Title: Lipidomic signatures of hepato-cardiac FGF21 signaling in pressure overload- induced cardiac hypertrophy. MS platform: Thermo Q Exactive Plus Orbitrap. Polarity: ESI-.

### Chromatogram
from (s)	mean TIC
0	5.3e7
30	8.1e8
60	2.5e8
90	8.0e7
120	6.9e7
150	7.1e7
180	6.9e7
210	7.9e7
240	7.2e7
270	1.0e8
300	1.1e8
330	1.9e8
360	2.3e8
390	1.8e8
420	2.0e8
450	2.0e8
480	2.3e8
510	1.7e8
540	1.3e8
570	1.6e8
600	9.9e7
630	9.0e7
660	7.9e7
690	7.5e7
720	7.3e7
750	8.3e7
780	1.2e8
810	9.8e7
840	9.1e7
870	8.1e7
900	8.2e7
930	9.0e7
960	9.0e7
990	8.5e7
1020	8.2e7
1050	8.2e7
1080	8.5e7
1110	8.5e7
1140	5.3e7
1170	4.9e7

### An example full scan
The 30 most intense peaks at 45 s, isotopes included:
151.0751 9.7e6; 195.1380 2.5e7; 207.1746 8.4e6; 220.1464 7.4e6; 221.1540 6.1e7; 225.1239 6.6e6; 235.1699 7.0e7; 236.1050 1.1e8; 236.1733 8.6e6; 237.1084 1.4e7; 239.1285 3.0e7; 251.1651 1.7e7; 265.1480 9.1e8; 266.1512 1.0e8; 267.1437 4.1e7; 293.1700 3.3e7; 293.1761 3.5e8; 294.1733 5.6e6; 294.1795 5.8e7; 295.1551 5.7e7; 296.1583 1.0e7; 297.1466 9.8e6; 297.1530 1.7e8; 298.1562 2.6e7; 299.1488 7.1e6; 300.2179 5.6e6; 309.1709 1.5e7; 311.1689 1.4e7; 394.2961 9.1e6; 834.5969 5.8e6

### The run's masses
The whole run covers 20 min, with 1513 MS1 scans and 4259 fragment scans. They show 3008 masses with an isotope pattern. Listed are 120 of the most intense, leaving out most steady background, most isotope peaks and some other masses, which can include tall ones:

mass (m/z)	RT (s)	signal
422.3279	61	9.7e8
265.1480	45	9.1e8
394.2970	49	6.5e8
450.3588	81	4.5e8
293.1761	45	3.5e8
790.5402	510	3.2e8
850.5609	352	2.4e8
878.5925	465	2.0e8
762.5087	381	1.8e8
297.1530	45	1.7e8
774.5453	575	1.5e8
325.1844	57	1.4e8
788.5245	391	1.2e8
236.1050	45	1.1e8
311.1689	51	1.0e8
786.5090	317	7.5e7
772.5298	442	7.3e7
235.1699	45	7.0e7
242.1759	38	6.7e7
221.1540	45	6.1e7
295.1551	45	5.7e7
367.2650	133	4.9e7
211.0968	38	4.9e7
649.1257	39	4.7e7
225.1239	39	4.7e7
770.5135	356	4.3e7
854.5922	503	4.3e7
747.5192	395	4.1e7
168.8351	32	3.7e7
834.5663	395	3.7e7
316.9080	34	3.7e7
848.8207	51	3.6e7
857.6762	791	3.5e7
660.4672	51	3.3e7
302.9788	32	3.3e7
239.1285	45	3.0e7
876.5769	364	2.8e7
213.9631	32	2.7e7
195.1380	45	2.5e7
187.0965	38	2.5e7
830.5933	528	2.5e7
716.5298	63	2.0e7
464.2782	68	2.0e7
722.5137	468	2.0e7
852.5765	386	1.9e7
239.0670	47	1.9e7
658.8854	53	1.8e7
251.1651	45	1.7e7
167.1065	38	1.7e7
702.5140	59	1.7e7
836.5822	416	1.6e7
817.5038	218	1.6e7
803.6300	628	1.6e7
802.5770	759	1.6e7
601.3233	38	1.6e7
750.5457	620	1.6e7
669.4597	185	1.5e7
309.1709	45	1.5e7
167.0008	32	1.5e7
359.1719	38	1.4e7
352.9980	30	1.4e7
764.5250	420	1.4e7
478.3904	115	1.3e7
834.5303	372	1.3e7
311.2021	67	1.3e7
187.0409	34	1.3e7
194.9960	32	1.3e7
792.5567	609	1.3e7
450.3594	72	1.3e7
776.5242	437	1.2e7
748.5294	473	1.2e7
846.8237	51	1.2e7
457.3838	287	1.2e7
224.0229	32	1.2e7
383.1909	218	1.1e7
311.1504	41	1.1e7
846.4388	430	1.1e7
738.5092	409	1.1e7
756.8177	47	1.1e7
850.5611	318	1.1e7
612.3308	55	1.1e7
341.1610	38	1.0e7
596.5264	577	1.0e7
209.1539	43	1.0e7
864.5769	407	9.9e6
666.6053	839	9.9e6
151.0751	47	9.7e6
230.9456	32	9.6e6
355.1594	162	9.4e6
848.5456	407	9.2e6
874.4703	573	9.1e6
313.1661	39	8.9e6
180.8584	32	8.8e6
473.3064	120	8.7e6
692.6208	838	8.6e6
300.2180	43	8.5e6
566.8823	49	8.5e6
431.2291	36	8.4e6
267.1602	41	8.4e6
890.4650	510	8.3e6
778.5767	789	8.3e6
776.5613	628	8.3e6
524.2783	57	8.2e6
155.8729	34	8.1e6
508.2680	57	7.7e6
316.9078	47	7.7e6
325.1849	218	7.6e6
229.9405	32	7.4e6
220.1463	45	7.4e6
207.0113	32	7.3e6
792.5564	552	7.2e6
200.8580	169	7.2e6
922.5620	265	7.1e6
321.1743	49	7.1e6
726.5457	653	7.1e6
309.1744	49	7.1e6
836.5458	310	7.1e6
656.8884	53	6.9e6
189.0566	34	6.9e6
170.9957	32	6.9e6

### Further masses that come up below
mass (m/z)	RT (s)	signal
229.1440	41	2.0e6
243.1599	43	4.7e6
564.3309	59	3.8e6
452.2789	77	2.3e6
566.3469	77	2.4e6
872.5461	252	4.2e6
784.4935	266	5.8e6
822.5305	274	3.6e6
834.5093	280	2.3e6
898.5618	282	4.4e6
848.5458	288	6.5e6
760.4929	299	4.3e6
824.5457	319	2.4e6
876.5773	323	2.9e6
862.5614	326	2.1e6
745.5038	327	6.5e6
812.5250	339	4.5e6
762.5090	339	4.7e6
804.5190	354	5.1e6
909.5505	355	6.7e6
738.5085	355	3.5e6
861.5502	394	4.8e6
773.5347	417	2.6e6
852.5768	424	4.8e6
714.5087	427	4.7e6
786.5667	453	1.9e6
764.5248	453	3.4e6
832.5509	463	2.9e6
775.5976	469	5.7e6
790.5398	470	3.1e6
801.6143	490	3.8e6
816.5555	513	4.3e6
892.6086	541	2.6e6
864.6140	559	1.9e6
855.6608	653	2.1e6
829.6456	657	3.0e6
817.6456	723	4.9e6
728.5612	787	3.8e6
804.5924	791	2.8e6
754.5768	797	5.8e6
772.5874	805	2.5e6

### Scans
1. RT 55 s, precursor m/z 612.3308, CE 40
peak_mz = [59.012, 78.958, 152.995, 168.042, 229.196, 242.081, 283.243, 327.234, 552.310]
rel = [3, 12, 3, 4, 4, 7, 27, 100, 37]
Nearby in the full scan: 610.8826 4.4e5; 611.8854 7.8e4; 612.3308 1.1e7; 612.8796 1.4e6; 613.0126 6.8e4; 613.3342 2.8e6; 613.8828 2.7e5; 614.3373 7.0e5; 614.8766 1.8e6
lysophosphatidylcholine; LPC 22:6; C30H50NO7P; [M+HCOO]-. Double-bond position and branching are not determined.
Peaks: 552.310 = C29H47NO7P- (loss of C2H4O2); 327.234 = C22H31O2-; 283.243 = C21H31-; 168.042 = C4H11NO4P-

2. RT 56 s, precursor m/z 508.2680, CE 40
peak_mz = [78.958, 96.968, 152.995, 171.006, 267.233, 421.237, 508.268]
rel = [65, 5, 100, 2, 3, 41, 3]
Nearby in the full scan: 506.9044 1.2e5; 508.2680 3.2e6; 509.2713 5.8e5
Probably LPS 17:1, C23H44NO9P, as [M-H]-. Estimated probability 0.87.
Peaks: 508.268 = C23H43NO9P- precursor; 421.237 = C20H38O7P- (loss of C3H5NO2); 152.995 = C3H6O5P-

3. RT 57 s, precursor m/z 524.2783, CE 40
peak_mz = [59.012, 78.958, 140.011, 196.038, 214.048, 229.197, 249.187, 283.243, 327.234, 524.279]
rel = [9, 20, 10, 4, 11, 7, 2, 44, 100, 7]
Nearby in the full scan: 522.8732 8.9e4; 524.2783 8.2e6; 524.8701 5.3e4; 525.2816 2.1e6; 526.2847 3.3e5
LPE 22:6, C27H44NO7P, [M-H]-; lysophosphatidylethanolamine by its class-specific fragments.
Peaks: 524.279 = C27H43NO7P- precursor; 327.234 = C22H31O2-; 283.243 = C21H31-; 229.197 = C17H25-; 214.048 = C5H13NO6P-; 140.011 = C2H7NO4P-

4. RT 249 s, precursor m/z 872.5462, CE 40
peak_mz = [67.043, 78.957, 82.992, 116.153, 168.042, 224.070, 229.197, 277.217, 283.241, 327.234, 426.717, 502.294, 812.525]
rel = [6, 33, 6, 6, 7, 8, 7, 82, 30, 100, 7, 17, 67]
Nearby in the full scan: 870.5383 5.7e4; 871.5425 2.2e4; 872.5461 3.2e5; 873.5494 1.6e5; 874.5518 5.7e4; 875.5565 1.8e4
phosphatidylcholine; PC 18:3_22:6; C48H78NO8P; [M+HCOO]-. Double-bond positions are not determined.
Peaks: 812.525 = C47H75NO8P- (loss of C2H4O2); 327.234 = C22H31O2-; 277.217 = C18H29O2-; 229.197 = C17H25-; 224.070 = C7H15NO5P-

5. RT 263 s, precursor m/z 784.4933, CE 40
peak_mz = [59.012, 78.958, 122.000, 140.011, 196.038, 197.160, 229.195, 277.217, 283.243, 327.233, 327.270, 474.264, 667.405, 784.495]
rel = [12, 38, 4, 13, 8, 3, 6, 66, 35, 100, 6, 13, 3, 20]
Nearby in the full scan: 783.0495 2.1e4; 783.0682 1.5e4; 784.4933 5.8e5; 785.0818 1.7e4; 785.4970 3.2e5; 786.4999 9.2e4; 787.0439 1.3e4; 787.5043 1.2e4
Lipid: PE 18:3_22:6 (C45H72NO8P, [M-H]-). Double-bond positions are not determined.
Peaks: 784.495 = C45H71NO8P- precursor; 327.233 = C22H31O2-; 283.243 = C21H31-; 277.217 = C18H29O2-; 229.195 = C17H25-; 196.038 = C5H11NO5P-; 140.011 = C2H7NO4P-

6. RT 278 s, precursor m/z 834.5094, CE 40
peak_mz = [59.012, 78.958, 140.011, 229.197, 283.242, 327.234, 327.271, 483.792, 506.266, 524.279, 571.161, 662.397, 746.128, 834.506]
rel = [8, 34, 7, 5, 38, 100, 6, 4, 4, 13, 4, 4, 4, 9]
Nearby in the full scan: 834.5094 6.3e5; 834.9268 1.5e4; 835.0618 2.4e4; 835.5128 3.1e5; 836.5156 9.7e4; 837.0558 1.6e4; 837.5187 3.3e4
[M-H]- of PE 22:6_22:6, C49H74NO8P (rule-based lipid annotation).
Peaks: 834.506 = C49H73NO8P- precursor; 662.397 = C40H57NO5P-; 506.266 = C27H41NO6P-; 327.234 = C22H31O2-; 283.242 = C21H31-; 140.011 = C2H7NO4P-

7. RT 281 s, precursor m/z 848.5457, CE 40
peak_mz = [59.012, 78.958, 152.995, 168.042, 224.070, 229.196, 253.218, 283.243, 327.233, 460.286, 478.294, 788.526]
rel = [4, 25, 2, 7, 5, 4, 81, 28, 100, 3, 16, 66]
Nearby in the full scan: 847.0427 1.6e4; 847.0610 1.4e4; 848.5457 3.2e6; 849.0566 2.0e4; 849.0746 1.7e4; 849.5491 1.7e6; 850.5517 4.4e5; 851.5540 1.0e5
Level 3: PC 16:1_22:6 | C46H78NO8P | [M+HCOO]-.
Peaks: 478.294 = C23H45NO7P-; 327.233 = C22H31O2-; 283.243 = C21H31-; 253.218 = C16H29O2-; 229.196 = C17H25-; 224.070 = C7H15NO5P-; 168.042 = C4H11NO4P-

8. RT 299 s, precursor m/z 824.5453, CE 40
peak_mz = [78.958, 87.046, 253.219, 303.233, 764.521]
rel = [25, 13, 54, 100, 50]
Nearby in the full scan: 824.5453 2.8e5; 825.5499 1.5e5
[M+HCOO]- of PC 36:5, C44H78NO8P. Estimated probability 1.00.
Peaks: 764.521 = C43H75NO8P- (loss of C2H4O2); 303.233 = C20H31O2-

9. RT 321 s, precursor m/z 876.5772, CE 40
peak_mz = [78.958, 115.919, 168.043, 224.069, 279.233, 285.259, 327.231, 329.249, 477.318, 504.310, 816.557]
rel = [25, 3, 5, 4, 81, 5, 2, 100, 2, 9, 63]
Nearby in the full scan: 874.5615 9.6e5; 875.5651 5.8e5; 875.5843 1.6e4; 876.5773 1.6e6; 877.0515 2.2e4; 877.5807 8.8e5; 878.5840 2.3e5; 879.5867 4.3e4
Fragments are those of a phosphatidylcholine. Mass fits PC 18:2_22:5, C48H82NO8P, as [M+HCOO]-.
Peaks: 504.310 = C25H47NO7P-; 329.249 = C22H33O2-; 285.259 = C21H33-; 279.233 = C18H31O2-; 168.043 = C4H11NO4P-

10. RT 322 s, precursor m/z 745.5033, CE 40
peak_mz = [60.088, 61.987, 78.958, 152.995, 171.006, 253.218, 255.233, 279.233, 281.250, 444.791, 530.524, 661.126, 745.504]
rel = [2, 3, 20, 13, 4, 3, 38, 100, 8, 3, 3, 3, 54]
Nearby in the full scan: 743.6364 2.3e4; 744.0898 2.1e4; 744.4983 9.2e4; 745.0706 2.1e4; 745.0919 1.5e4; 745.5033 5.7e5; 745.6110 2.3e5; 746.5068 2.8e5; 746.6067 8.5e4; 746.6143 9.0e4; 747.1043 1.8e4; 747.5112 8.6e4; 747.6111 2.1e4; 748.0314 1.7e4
Level 3: PG 16:0_18:2 | C40H75O10P | [M-H]-. Double-bond positions are not determined.
Peaks: 745.504 = C40H74O10P- precursor; 279.233 = C18H31O2-; 255.233 = C16H31O2-; 152.995 = C3H6O5P-

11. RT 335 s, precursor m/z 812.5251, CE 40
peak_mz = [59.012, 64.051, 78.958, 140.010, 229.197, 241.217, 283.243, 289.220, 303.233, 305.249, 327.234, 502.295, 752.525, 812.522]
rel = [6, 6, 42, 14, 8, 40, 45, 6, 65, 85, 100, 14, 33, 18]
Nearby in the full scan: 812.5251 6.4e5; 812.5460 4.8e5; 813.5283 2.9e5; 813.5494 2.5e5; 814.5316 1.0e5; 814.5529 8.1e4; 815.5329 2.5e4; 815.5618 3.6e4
Fragments are those of a phosphatidylethanolamine. Mass fits PE 20:3_22:6, C47H76NO8P, as [M-H]-.
Peaks: 812.522 = C47H75NO8P- precursor; 502.295 = C32H40NO4-; 327.234 = C22H31O2-; 305.249 = C20H33O2-; 303.233 = C20H31O2-; 283.243 = C21H31-; 241.217 = C15H29O2-

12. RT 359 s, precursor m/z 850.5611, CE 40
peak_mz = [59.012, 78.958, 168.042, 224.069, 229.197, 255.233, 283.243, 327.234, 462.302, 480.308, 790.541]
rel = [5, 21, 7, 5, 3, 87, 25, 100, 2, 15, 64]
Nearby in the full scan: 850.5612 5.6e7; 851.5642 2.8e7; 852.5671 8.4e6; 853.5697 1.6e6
The fragments point to phosphatidylcholine: PC 16:0_22:6, C46H80NO8P, [M+HCOO]-. Chain lengths come from the fragments; sn-positions and double-bond positions are open.
Peaks: 790.541 = C45H77NO8P- (loss of C2H4O2); 480.308 = C23H47NO7P-; 327.234 = C22H31O2-; 283.243 = C21H31-; 255.233 = C16H31O2-; 224.069 = C7H15NO5P-; 168.042 = C4H11NO4P-

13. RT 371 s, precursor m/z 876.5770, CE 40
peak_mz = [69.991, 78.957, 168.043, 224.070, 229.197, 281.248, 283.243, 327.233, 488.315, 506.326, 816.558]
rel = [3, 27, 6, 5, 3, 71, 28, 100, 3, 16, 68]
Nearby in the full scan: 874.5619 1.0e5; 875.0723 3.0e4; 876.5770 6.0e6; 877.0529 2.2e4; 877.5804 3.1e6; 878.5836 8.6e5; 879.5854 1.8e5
Level 3: PC 18:1_22:6 | C48H82NO8P | [M+HCOO]-.
Peaks: 327.233 = C22H31O2-; 283.243 = C21H31-; 281.248 = C18H33O2-; 224.070 = C7H15NO5P-; 168.043 = C4H11NO4P-

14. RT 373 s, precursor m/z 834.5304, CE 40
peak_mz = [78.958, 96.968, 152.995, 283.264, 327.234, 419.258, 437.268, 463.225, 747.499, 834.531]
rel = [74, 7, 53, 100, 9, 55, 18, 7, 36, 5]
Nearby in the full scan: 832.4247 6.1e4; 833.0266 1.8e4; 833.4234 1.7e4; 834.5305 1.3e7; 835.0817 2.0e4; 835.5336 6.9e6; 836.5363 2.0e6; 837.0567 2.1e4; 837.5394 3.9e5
phosphatidylserine; PS 18:0_22:6; C46H78NO10P; [M-H]-.
Peaks: 834.531 = C46H77NO10P- precursor; 463.225 = C25H36O6P-; 437.268 = C21H42O7P-; 419.258 = C28H35O3-; 327.234 = C22H31O2-; 283.264 = C18H35O2-; 152.995 = C3H6O5P-

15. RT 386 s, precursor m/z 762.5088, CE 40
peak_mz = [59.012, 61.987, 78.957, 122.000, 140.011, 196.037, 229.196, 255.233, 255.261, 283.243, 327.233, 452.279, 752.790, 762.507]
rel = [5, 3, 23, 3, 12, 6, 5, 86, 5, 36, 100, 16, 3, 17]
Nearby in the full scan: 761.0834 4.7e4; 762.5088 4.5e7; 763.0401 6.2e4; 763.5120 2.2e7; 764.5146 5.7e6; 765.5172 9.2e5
Level 3: PE 16:0_22:6 | C43H74NO8P | [M-H]-.
Peaks: 762.507 = C43H73NO8P- precursor; 452.279 = C21H43NO7P-; 327.233 = C22H31O2-; 283.243 = C21H31-; 255.233 = C16H31O2-; 229.196 = C17H25-; 196.037 = C5H11NO5P-; 140.011 = C2H7NO4P-

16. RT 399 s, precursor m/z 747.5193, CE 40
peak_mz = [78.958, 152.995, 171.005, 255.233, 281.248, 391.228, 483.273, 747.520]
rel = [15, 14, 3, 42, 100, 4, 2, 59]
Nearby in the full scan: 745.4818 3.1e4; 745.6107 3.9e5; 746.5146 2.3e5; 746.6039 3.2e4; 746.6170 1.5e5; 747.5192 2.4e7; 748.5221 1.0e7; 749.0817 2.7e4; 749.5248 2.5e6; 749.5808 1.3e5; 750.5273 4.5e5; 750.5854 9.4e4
PG 16:0_18:1, C40H77O10P, [M-H]-; phosphatidylglycerol (or its isomer BMP) by its class-specific fragments. Chain lengths come from the fragments; sn-positions and double-bond positions are open.
Peaks: 747.520 = C40H76O10P- precursor; 391.228 = C26H31O3-; 281.248 = C18H33O2-; 255.233 = C16H31O2-; 152.995 = C3H6O5P-

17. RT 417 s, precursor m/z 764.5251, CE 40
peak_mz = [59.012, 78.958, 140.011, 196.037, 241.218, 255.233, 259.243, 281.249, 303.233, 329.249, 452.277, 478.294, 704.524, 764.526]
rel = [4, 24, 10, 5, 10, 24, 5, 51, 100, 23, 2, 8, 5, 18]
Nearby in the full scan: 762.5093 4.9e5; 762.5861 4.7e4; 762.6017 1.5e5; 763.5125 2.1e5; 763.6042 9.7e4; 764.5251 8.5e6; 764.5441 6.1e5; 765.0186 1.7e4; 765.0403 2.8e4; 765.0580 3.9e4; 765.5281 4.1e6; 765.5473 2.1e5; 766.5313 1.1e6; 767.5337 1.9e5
[M-H]- of PE 38:5, C43H76NO8P (rule-based lipid annotation). Only the total of carbons and double bonds is known.
Peaks: 764.526 = C43H75NO8P- precursor; 478.294 = C23H45NO7P-; 329.249 = C22H33O2-; 303.233 = C20H31O2-; 281.249 = C18H33O2-; 259.243 = C19H31-; 255.233 = C16H31O2-; 241.218 = C15H29O2-; 196.037 = C5H11NO5P-; 140.011 = C2H7NO4P-

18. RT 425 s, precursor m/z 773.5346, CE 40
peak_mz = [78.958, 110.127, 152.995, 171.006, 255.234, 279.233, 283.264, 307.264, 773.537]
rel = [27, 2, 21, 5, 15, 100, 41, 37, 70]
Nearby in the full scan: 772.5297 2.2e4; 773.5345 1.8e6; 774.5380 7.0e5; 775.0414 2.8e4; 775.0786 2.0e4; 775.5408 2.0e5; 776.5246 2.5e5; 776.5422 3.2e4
[M-H]- of PG 36:2, C42H79O10P (rule-based lipid annotation).
Peaks: 773.537 = C42H78O10P- precursor; 307.264 = C20H35O2-; 283.264 = C18H35O2-; 279.233 = C18H31O2-; 255.234 = C16H31O2-; 171.006 = C3H8O6P-

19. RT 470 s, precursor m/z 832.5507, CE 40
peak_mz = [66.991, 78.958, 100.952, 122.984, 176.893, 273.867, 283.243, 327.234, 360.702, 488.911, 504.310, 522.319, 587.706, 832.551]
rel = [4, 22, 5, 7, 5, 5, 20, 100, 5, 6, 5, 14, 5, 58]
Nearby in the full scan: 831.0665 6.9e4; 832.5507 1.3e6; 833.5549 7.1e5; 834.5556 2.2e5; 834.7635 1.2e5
Probably PE O-40:8, C45H76NO7P, as [M+CH3COO]-. This ion alone may not settle the call. Estimated probability 0.88.
Peaks: 832.551 = C47H79NO9P- precursor; 522.319 = C25H49NO8P-; 504.310 = C25H47NO7P-; 283.243 = C21H31-

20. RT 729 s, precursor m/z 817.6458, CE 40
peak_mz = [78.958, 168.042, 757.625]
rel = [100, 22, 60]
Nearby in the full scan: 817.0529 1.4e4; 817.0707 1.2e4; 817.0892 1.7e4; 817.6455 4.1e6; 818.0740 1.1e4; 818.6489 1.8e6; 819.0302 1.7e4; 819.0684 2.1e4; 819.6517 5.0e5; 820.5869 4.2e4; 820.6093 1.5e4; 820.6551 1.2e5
[M+HCOO]- of SM 39:1;O2, C44H89N2O6P (rule-based lipid annotation).
Peaks: 168.042 = C4H11NO4P-

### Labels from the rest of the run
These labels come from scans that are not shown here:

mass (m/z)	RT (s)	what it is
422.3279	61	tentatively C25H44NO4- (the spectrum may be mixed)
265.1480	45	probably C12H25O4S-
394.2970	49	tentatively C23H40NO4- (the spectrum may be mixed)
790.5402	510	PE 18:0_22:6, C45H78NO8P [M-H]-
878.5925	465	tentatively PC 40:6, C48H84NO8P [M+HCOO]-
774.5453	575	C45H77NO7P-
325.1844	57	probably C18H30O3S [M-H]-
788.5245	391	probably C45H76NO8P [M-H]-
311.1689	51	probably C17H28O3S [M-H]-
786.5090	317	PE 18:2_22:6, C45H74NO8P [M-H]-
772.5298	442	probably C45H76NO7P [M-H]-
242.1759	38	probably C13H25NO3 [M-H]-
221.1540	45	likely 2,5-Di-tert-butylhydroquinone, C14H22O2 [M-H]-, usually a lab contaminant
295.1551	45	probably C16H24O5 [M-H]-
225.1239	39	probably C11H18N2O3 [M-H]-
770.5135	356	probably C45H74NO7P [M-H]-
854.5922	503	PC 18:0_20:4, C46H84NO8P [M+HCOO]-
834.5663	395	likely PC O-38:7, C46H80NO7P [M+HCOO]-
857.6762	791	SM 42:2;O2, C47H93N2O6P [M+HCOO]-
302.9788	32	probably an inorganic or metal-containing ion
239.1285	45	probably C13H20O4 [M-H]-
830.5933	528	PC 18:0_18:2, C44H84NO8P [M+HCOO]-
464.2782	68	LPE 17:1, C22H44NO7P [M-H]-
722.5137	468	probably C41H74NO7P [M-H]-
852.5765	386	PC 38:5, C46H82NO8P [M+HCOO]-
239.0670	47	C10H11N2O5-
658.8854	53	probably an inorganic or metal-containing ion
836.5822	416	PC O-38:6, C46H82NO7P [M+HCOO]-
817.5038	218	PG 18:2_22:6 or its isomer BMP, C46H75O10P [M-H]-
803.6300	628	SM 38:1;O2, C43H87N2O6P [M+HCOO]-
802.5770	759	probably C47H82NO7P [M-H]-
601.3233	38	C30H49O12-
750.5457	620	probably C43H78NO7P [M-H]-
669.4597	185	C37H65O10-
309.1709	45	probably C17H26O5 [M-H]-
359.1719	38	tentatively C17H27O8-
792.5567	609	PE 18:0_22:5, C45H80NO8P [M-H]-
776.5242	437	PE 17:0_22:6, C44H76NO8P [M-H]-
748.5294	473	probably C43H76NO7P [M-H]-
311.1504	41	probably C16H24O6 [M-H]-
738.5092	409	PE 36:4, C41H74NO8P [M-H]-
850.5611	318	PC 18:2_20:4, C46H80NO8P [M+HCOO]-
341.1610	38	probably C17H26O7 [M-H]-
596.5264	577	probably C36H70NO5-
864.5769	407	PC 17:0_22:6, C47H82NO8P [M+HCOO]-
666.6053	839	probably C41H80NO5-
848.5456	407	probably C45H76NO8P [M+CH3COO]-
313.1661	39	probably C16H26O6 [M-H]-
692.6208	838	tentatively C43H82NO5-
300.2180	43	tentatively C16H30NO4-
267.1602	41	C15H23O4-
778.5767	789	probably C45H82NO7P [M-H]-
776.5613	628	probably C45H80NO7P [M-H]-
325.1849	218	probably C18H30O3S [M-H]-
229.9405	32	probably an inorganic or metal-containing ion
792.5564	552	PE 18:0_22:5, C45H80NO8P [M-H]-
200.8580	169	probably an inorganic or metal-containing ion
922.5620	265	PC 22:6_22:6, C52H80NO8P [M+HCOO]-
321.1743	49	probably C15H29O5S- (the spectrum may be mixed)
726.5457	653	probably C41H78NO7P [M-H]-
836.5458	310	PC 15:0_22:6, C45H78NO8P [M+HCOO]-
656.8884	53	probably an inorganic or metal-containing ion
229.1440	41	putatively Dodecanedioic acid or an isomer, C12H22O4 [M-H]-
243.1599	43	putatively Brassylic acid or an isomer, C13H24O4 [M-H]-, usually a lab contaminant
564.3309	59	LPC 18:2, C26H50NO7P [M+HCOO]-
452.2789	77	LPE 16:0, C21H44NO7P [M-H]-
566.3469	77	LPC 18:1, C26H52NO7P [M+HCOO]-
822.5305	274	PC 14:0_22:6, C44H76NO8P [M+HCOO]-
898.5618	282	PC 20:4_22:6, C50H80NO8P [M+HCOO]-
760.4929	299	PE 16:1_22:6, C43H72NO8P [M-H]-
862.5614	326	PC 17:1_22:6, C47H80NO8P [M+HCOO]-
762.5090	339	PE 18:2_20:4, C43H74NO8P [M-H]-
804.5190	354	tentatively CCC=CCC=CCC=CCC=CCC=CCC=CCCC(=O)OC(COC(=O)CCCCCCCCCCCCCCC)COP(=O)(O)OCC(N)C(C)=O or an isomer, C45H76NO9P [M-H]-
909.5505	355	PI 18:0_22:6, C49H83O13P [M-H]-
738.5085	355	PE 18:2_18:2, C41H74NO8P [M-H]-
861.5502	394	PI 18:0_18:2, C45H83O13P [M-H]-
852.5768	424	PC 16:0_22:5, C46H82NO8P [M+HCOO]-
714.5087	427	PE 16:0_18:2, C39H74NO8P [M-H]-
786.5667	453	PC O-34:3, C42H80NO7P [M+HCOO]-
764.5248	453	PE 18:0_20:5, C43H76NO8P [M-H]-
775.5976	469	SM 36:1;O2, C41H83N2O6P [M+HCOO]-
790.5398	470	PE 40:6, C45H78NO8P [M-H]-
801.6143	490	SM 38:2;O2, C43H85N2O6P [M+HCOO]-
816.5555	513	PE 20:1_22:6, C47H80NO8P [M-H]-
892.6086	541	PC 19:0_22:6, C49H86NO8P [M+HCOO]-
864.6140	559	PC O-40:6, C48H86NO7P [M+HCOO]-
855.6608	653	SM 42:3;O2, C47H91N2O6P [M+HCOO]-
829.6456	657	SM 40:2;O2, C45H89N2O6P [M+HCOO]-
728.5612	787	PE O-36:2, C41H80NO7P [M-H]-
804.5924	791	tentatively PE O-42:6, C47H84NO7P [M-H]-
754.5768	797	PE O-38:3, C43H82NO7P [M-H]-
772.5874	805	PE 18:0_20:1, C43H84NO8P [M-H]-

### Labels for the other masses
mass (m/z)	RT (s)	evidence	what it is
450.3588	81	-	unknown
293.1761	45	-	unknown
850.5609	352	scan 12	PC 16:0_22:6, C46H80NO8P [M+HCOO]-
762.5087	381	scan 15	PE 16:0_22:6, C43H74NO8P [M-H]-
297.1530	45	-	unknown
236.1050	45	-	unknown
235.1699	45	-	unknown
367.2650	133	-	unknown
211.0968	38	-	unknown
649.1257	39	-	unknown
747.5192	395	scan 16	PG 16:0_18:1 or its isomer BMP, C40H77O10P [M-H]-
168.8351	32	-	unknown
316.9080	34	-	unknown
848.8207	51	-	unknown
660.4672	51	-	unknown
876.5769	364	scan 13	PC 18:1_22:6, C48H82NO8P [M+HCOO]-
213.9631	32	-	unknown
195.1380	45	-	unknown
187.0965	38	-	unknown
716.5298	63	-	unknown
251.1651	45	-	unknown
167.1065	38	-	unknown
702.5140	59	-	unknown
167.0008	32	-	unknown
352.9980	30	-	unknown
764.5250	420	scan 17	PE 38:5, C43H76NO8P [M-H]-
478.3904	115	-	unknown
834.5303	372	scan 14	PS 18:0_22:6, C46H78NO10P [M-H]-
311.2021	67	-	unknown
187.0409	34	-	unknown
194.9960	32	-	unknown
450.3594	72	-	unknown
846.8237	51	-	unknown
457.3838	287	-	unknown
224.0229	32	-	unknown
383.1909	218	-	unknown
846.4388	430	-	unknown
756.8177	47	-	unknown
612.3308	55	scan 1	LPC 22:6, C30H50NO7P [M+HCOO]-
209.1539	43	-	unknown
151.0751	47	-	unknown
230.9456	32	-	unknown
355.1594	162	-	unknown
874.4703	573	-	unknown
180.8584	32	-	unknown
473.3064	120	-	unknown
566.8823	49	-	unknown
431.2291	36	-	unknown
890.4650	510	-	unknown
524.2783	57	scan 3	LPE 22:6, C27H44NO7P [M-H]-
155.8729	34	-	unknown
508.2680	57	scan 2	likely LPS 17:1, C23H44NO9P [M-H]-
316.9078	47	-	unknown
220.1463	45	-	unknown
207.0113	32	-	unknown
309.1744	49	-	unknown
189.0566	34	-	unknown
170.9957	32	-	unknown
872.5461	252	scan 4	PC 18:3_22:6, C48H78NO8P [M+HCOO]-
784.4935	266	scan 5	PE 18:3_22:6, C45H72NO8P [M-H]-
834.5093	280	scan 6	PE 22:6_22:6, C49H74NO8P [M-H]-
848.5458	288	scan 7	PC 16:1_22:6, C46H78NO8P [M+HCOO]-
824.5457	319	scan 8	PC 36:5, C44H78NO8P [M+HCOO]-
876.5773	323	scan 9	PC 18:2_22:5, C48H82NO8P [M+HCOO]-
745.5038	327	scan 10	PG 16:0_18:2 or its isomer BMP, C40H75O10P [M-H]-
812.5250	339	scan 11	PE 20:3_22:6, C47H76NO8P [M-H]-
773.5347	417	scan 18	PG 36:2 or its isomer BMP, C42H79O10P [M-H]-
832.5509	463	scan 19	likely PE O-40:8, C45H76NO7P [M+CH3COO]-
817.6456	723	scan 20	SM 39:1;O2, C44H89N2O6P [M+HCOO]-

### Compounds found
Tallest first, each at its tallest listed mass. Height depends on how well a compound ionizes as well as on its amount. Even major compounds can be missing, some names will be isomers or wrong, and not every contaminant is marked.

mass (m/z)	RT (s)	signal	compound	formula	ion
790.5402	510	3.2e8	PE 18:0_22:6	C45H78NO8P	[M-H]-
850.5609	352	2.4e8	PC 16:0_22:6	C46H80NO8P	[M+HCOO]-
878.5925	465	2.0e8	tentatively PC 40:6	C48H84NO8P	[M+HCOO]-
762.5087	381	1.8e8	PE 16:0_22:6	C43H74NO8P	[M-H]-
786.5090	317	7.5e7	PE 18:2_22:6	C45H74NO8P	[M-H]-
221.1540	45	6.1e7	likely 2,5-Di-tert-butylhydroquinone, usually a lab contaminant	C14H22O2	[M-H]-
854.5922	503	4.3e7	PC 18:0_20:4	C46H84NO8P	[M+HCOO]-
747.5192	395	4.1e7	PG 16:0_18:1 or its isomer BMP	C40H77O10P	[M-H]-
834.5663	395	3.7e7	likely PC O-38:7	C46H80NO7P	[M+HCOO]-
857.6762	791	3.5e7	SM 42:2;O2	C47H93N2O6P	[M+HCOO]-
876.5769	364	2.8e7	PC 18:1_22:6	C48H82NO8P	[M+HCOO]-
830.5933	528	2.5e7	PC 18:0_18:2	C44H84NO8P	[M+HCOO]-
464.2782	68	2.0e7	LPE 17:1	C22H44NO7P	[M-H]-
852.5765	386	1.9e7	PC 38:5	C46H82NO8P	[M+HCOO]-
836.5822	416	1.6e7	PC O-38:6	C46H82NO7P	[M+HCOO]-
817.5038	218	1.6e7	PG 18:2_22:6 or its isomer BMP	C46H75O10P	[M-H]-
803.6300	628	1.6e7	SM 38:1;O2	C43H87N2O6P	[M+HCOO]-
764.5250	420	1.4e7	PE 38:5	C43H76NO8P	[M-H]-
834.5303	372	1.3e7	PS 18:0_22:6	C46H78NO10P	[M-H]-
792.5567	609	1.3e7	PE 18:0_22:5	C45H80NO8P	[M-H]-
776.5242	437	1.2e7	PE 17:0_22:6	C44H76NO8P	[M-H]-
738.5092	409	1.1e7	PE 36:4	C41H74NO8P	[M-H]-
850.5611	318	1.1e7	PC 18:2_20:4	C46H80NO8P	[M+HCOO]-
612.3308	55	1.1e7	LPC 22:6	C30H50NO7P	[M+HCOO]-
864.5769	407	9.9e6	PC 17:0_22:6	C47H82NO8P	[M+HCOO]-
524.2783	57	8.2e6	LPE 22:6	C27H44NO7P	[M-H]-
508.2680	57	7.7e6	likely LPS 17:1	C23H44NO9P	[M-H]-
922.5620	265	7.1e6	PC 22:6_22:6	C52H80NO8P	[M+HCOO]-
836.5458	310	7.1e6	PC 15:0_22:6	C45H78NO8P	[M+HCOO]-
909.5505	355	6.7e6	PI 18:0_22:6	C49H83O13P	[M-H]-
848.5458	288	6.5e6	PC 16:1_22:6	C46H78NO8P	[M+HCOO]-
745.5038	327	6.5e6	PG 16:0_18:2 or its isomer BMP	C40H75O10P	[M-H]-
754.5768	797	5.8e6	PE O-38:3	C43H82NO7P	[M-H]-
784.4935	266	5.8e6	PE 18:3_22:6	C45H72NO8P	[M-H]-
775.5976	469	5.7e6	SM 36:1;O2	C41H83N2O6P	[M+HCOO]-
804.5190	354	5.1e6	tentatively CCC=CCC=CCC=CCC=CCC=CCC=CCCC(=O)OC(COC(=O)CCCCCCCCCCCCCCC)COP(=O)(O)OCC(N)C(C)=O or an isomer	C45H76NO9P	[M-H]-
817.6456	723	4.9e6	SM 39:1;O2	C44H89N2O6P	[M+HCOO]-
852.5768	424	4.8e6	PC 16:0_22:5	C46H82NO8P	[M+HCOO]-
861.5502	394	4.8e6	PI 18:0_18:2	C45H83O13P	[M-H]-
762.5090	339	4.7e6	PE 18:2_20:4	C43H74NO8P	[M-H]-
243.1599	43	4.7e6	putatively Brassylic acid or an isomer, usually a lab contaminant	C13H24O4	[M-H]-
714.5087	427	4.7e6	PE 16:0_18:2	C39H74NO8P	[M-H]-
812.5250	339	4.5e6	PE 20:3_22:6	C47H76NO8P	[M-H]-
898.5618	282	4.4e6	PC 20:4_22:6	C50H80NO8P	[M+HCOO]-
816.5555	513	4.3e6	PE 20:1_22:6	C47H80NO8P	[M-H]-
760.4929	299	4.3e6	PE 16:1_22:6	C43H72NO8P	[M-H]-
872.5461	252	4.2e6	PC 18:3_22:6	C48H78NO8P	[M+HCOO]-
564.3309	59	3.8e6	LPC 18:2	C26H50NO7P	[M+HCOO]-
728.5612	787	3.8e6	PE O-36:2	C41H80NO7P	[M-H]-
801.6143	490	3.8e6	SM 38:2;O2	C43H85N2O6P	[M+HCOO]-
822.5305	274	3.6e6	PC 14:0_22:6	C44H76NO8P	[M+HCOO]-
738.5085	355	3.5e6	PE 18:2_18:2	C41H74NO8P	[M-H]-
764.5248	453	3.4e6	PE 18:0_20:5	C43H76NO8P	[M-H]-
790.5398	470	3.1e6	PE 40:6	C45H78NO8P	[M-H]-
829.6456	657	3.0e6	SM 40:2;O2	C45H89N2O6P	[M+HCOO]-
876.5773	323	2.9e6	PC 18:2_22:5	C48H82NO8P	[M+HCOO]-
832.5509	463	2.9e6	likely PE O-40:8	C45H76NO7P	[M+CH3COO]-
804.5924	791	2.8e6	tentatively PE O-42:6	C47H84NO7P	[M-H]-
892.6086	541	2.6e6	PC 19:0_22:6	C49H86NO8P	[M+HCOO]-
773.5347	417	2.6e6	PG 36:2 or its isomer BMP	C42H79O10P	[M-H]-
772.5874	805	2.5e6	PE 18:0_20:1	C43H84NO8P	[M-H]-
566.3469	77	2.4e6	LPC 18:1	C26H52NO7P	[M+HCOO]-
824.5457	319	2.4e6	PC 36:5	C44H78NO8P	[M+HCOO]-
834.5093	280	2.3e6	PE 22:6_22:6	C49H74NO8P	[M-H]-
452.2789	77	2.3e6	LPE 16:0	C21H44NO7P	[M-H]-
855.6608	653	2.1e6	SM 42:3;O2	C47H91N2O6P	[M+HCOO]-
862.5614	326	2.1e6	PC 17:1_22:6	C47H80NO8P	[M+HCOO]-
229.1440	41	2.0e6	putatively Dodecanedioic acid or an isomer	C12H22O4	[M-H]-
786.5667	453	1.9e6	PC O-34:3	C42H80NO7P	[M+HCOO]-
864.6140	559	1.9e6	PC O-40:6	C48H86NO7P	[M+HCOO]-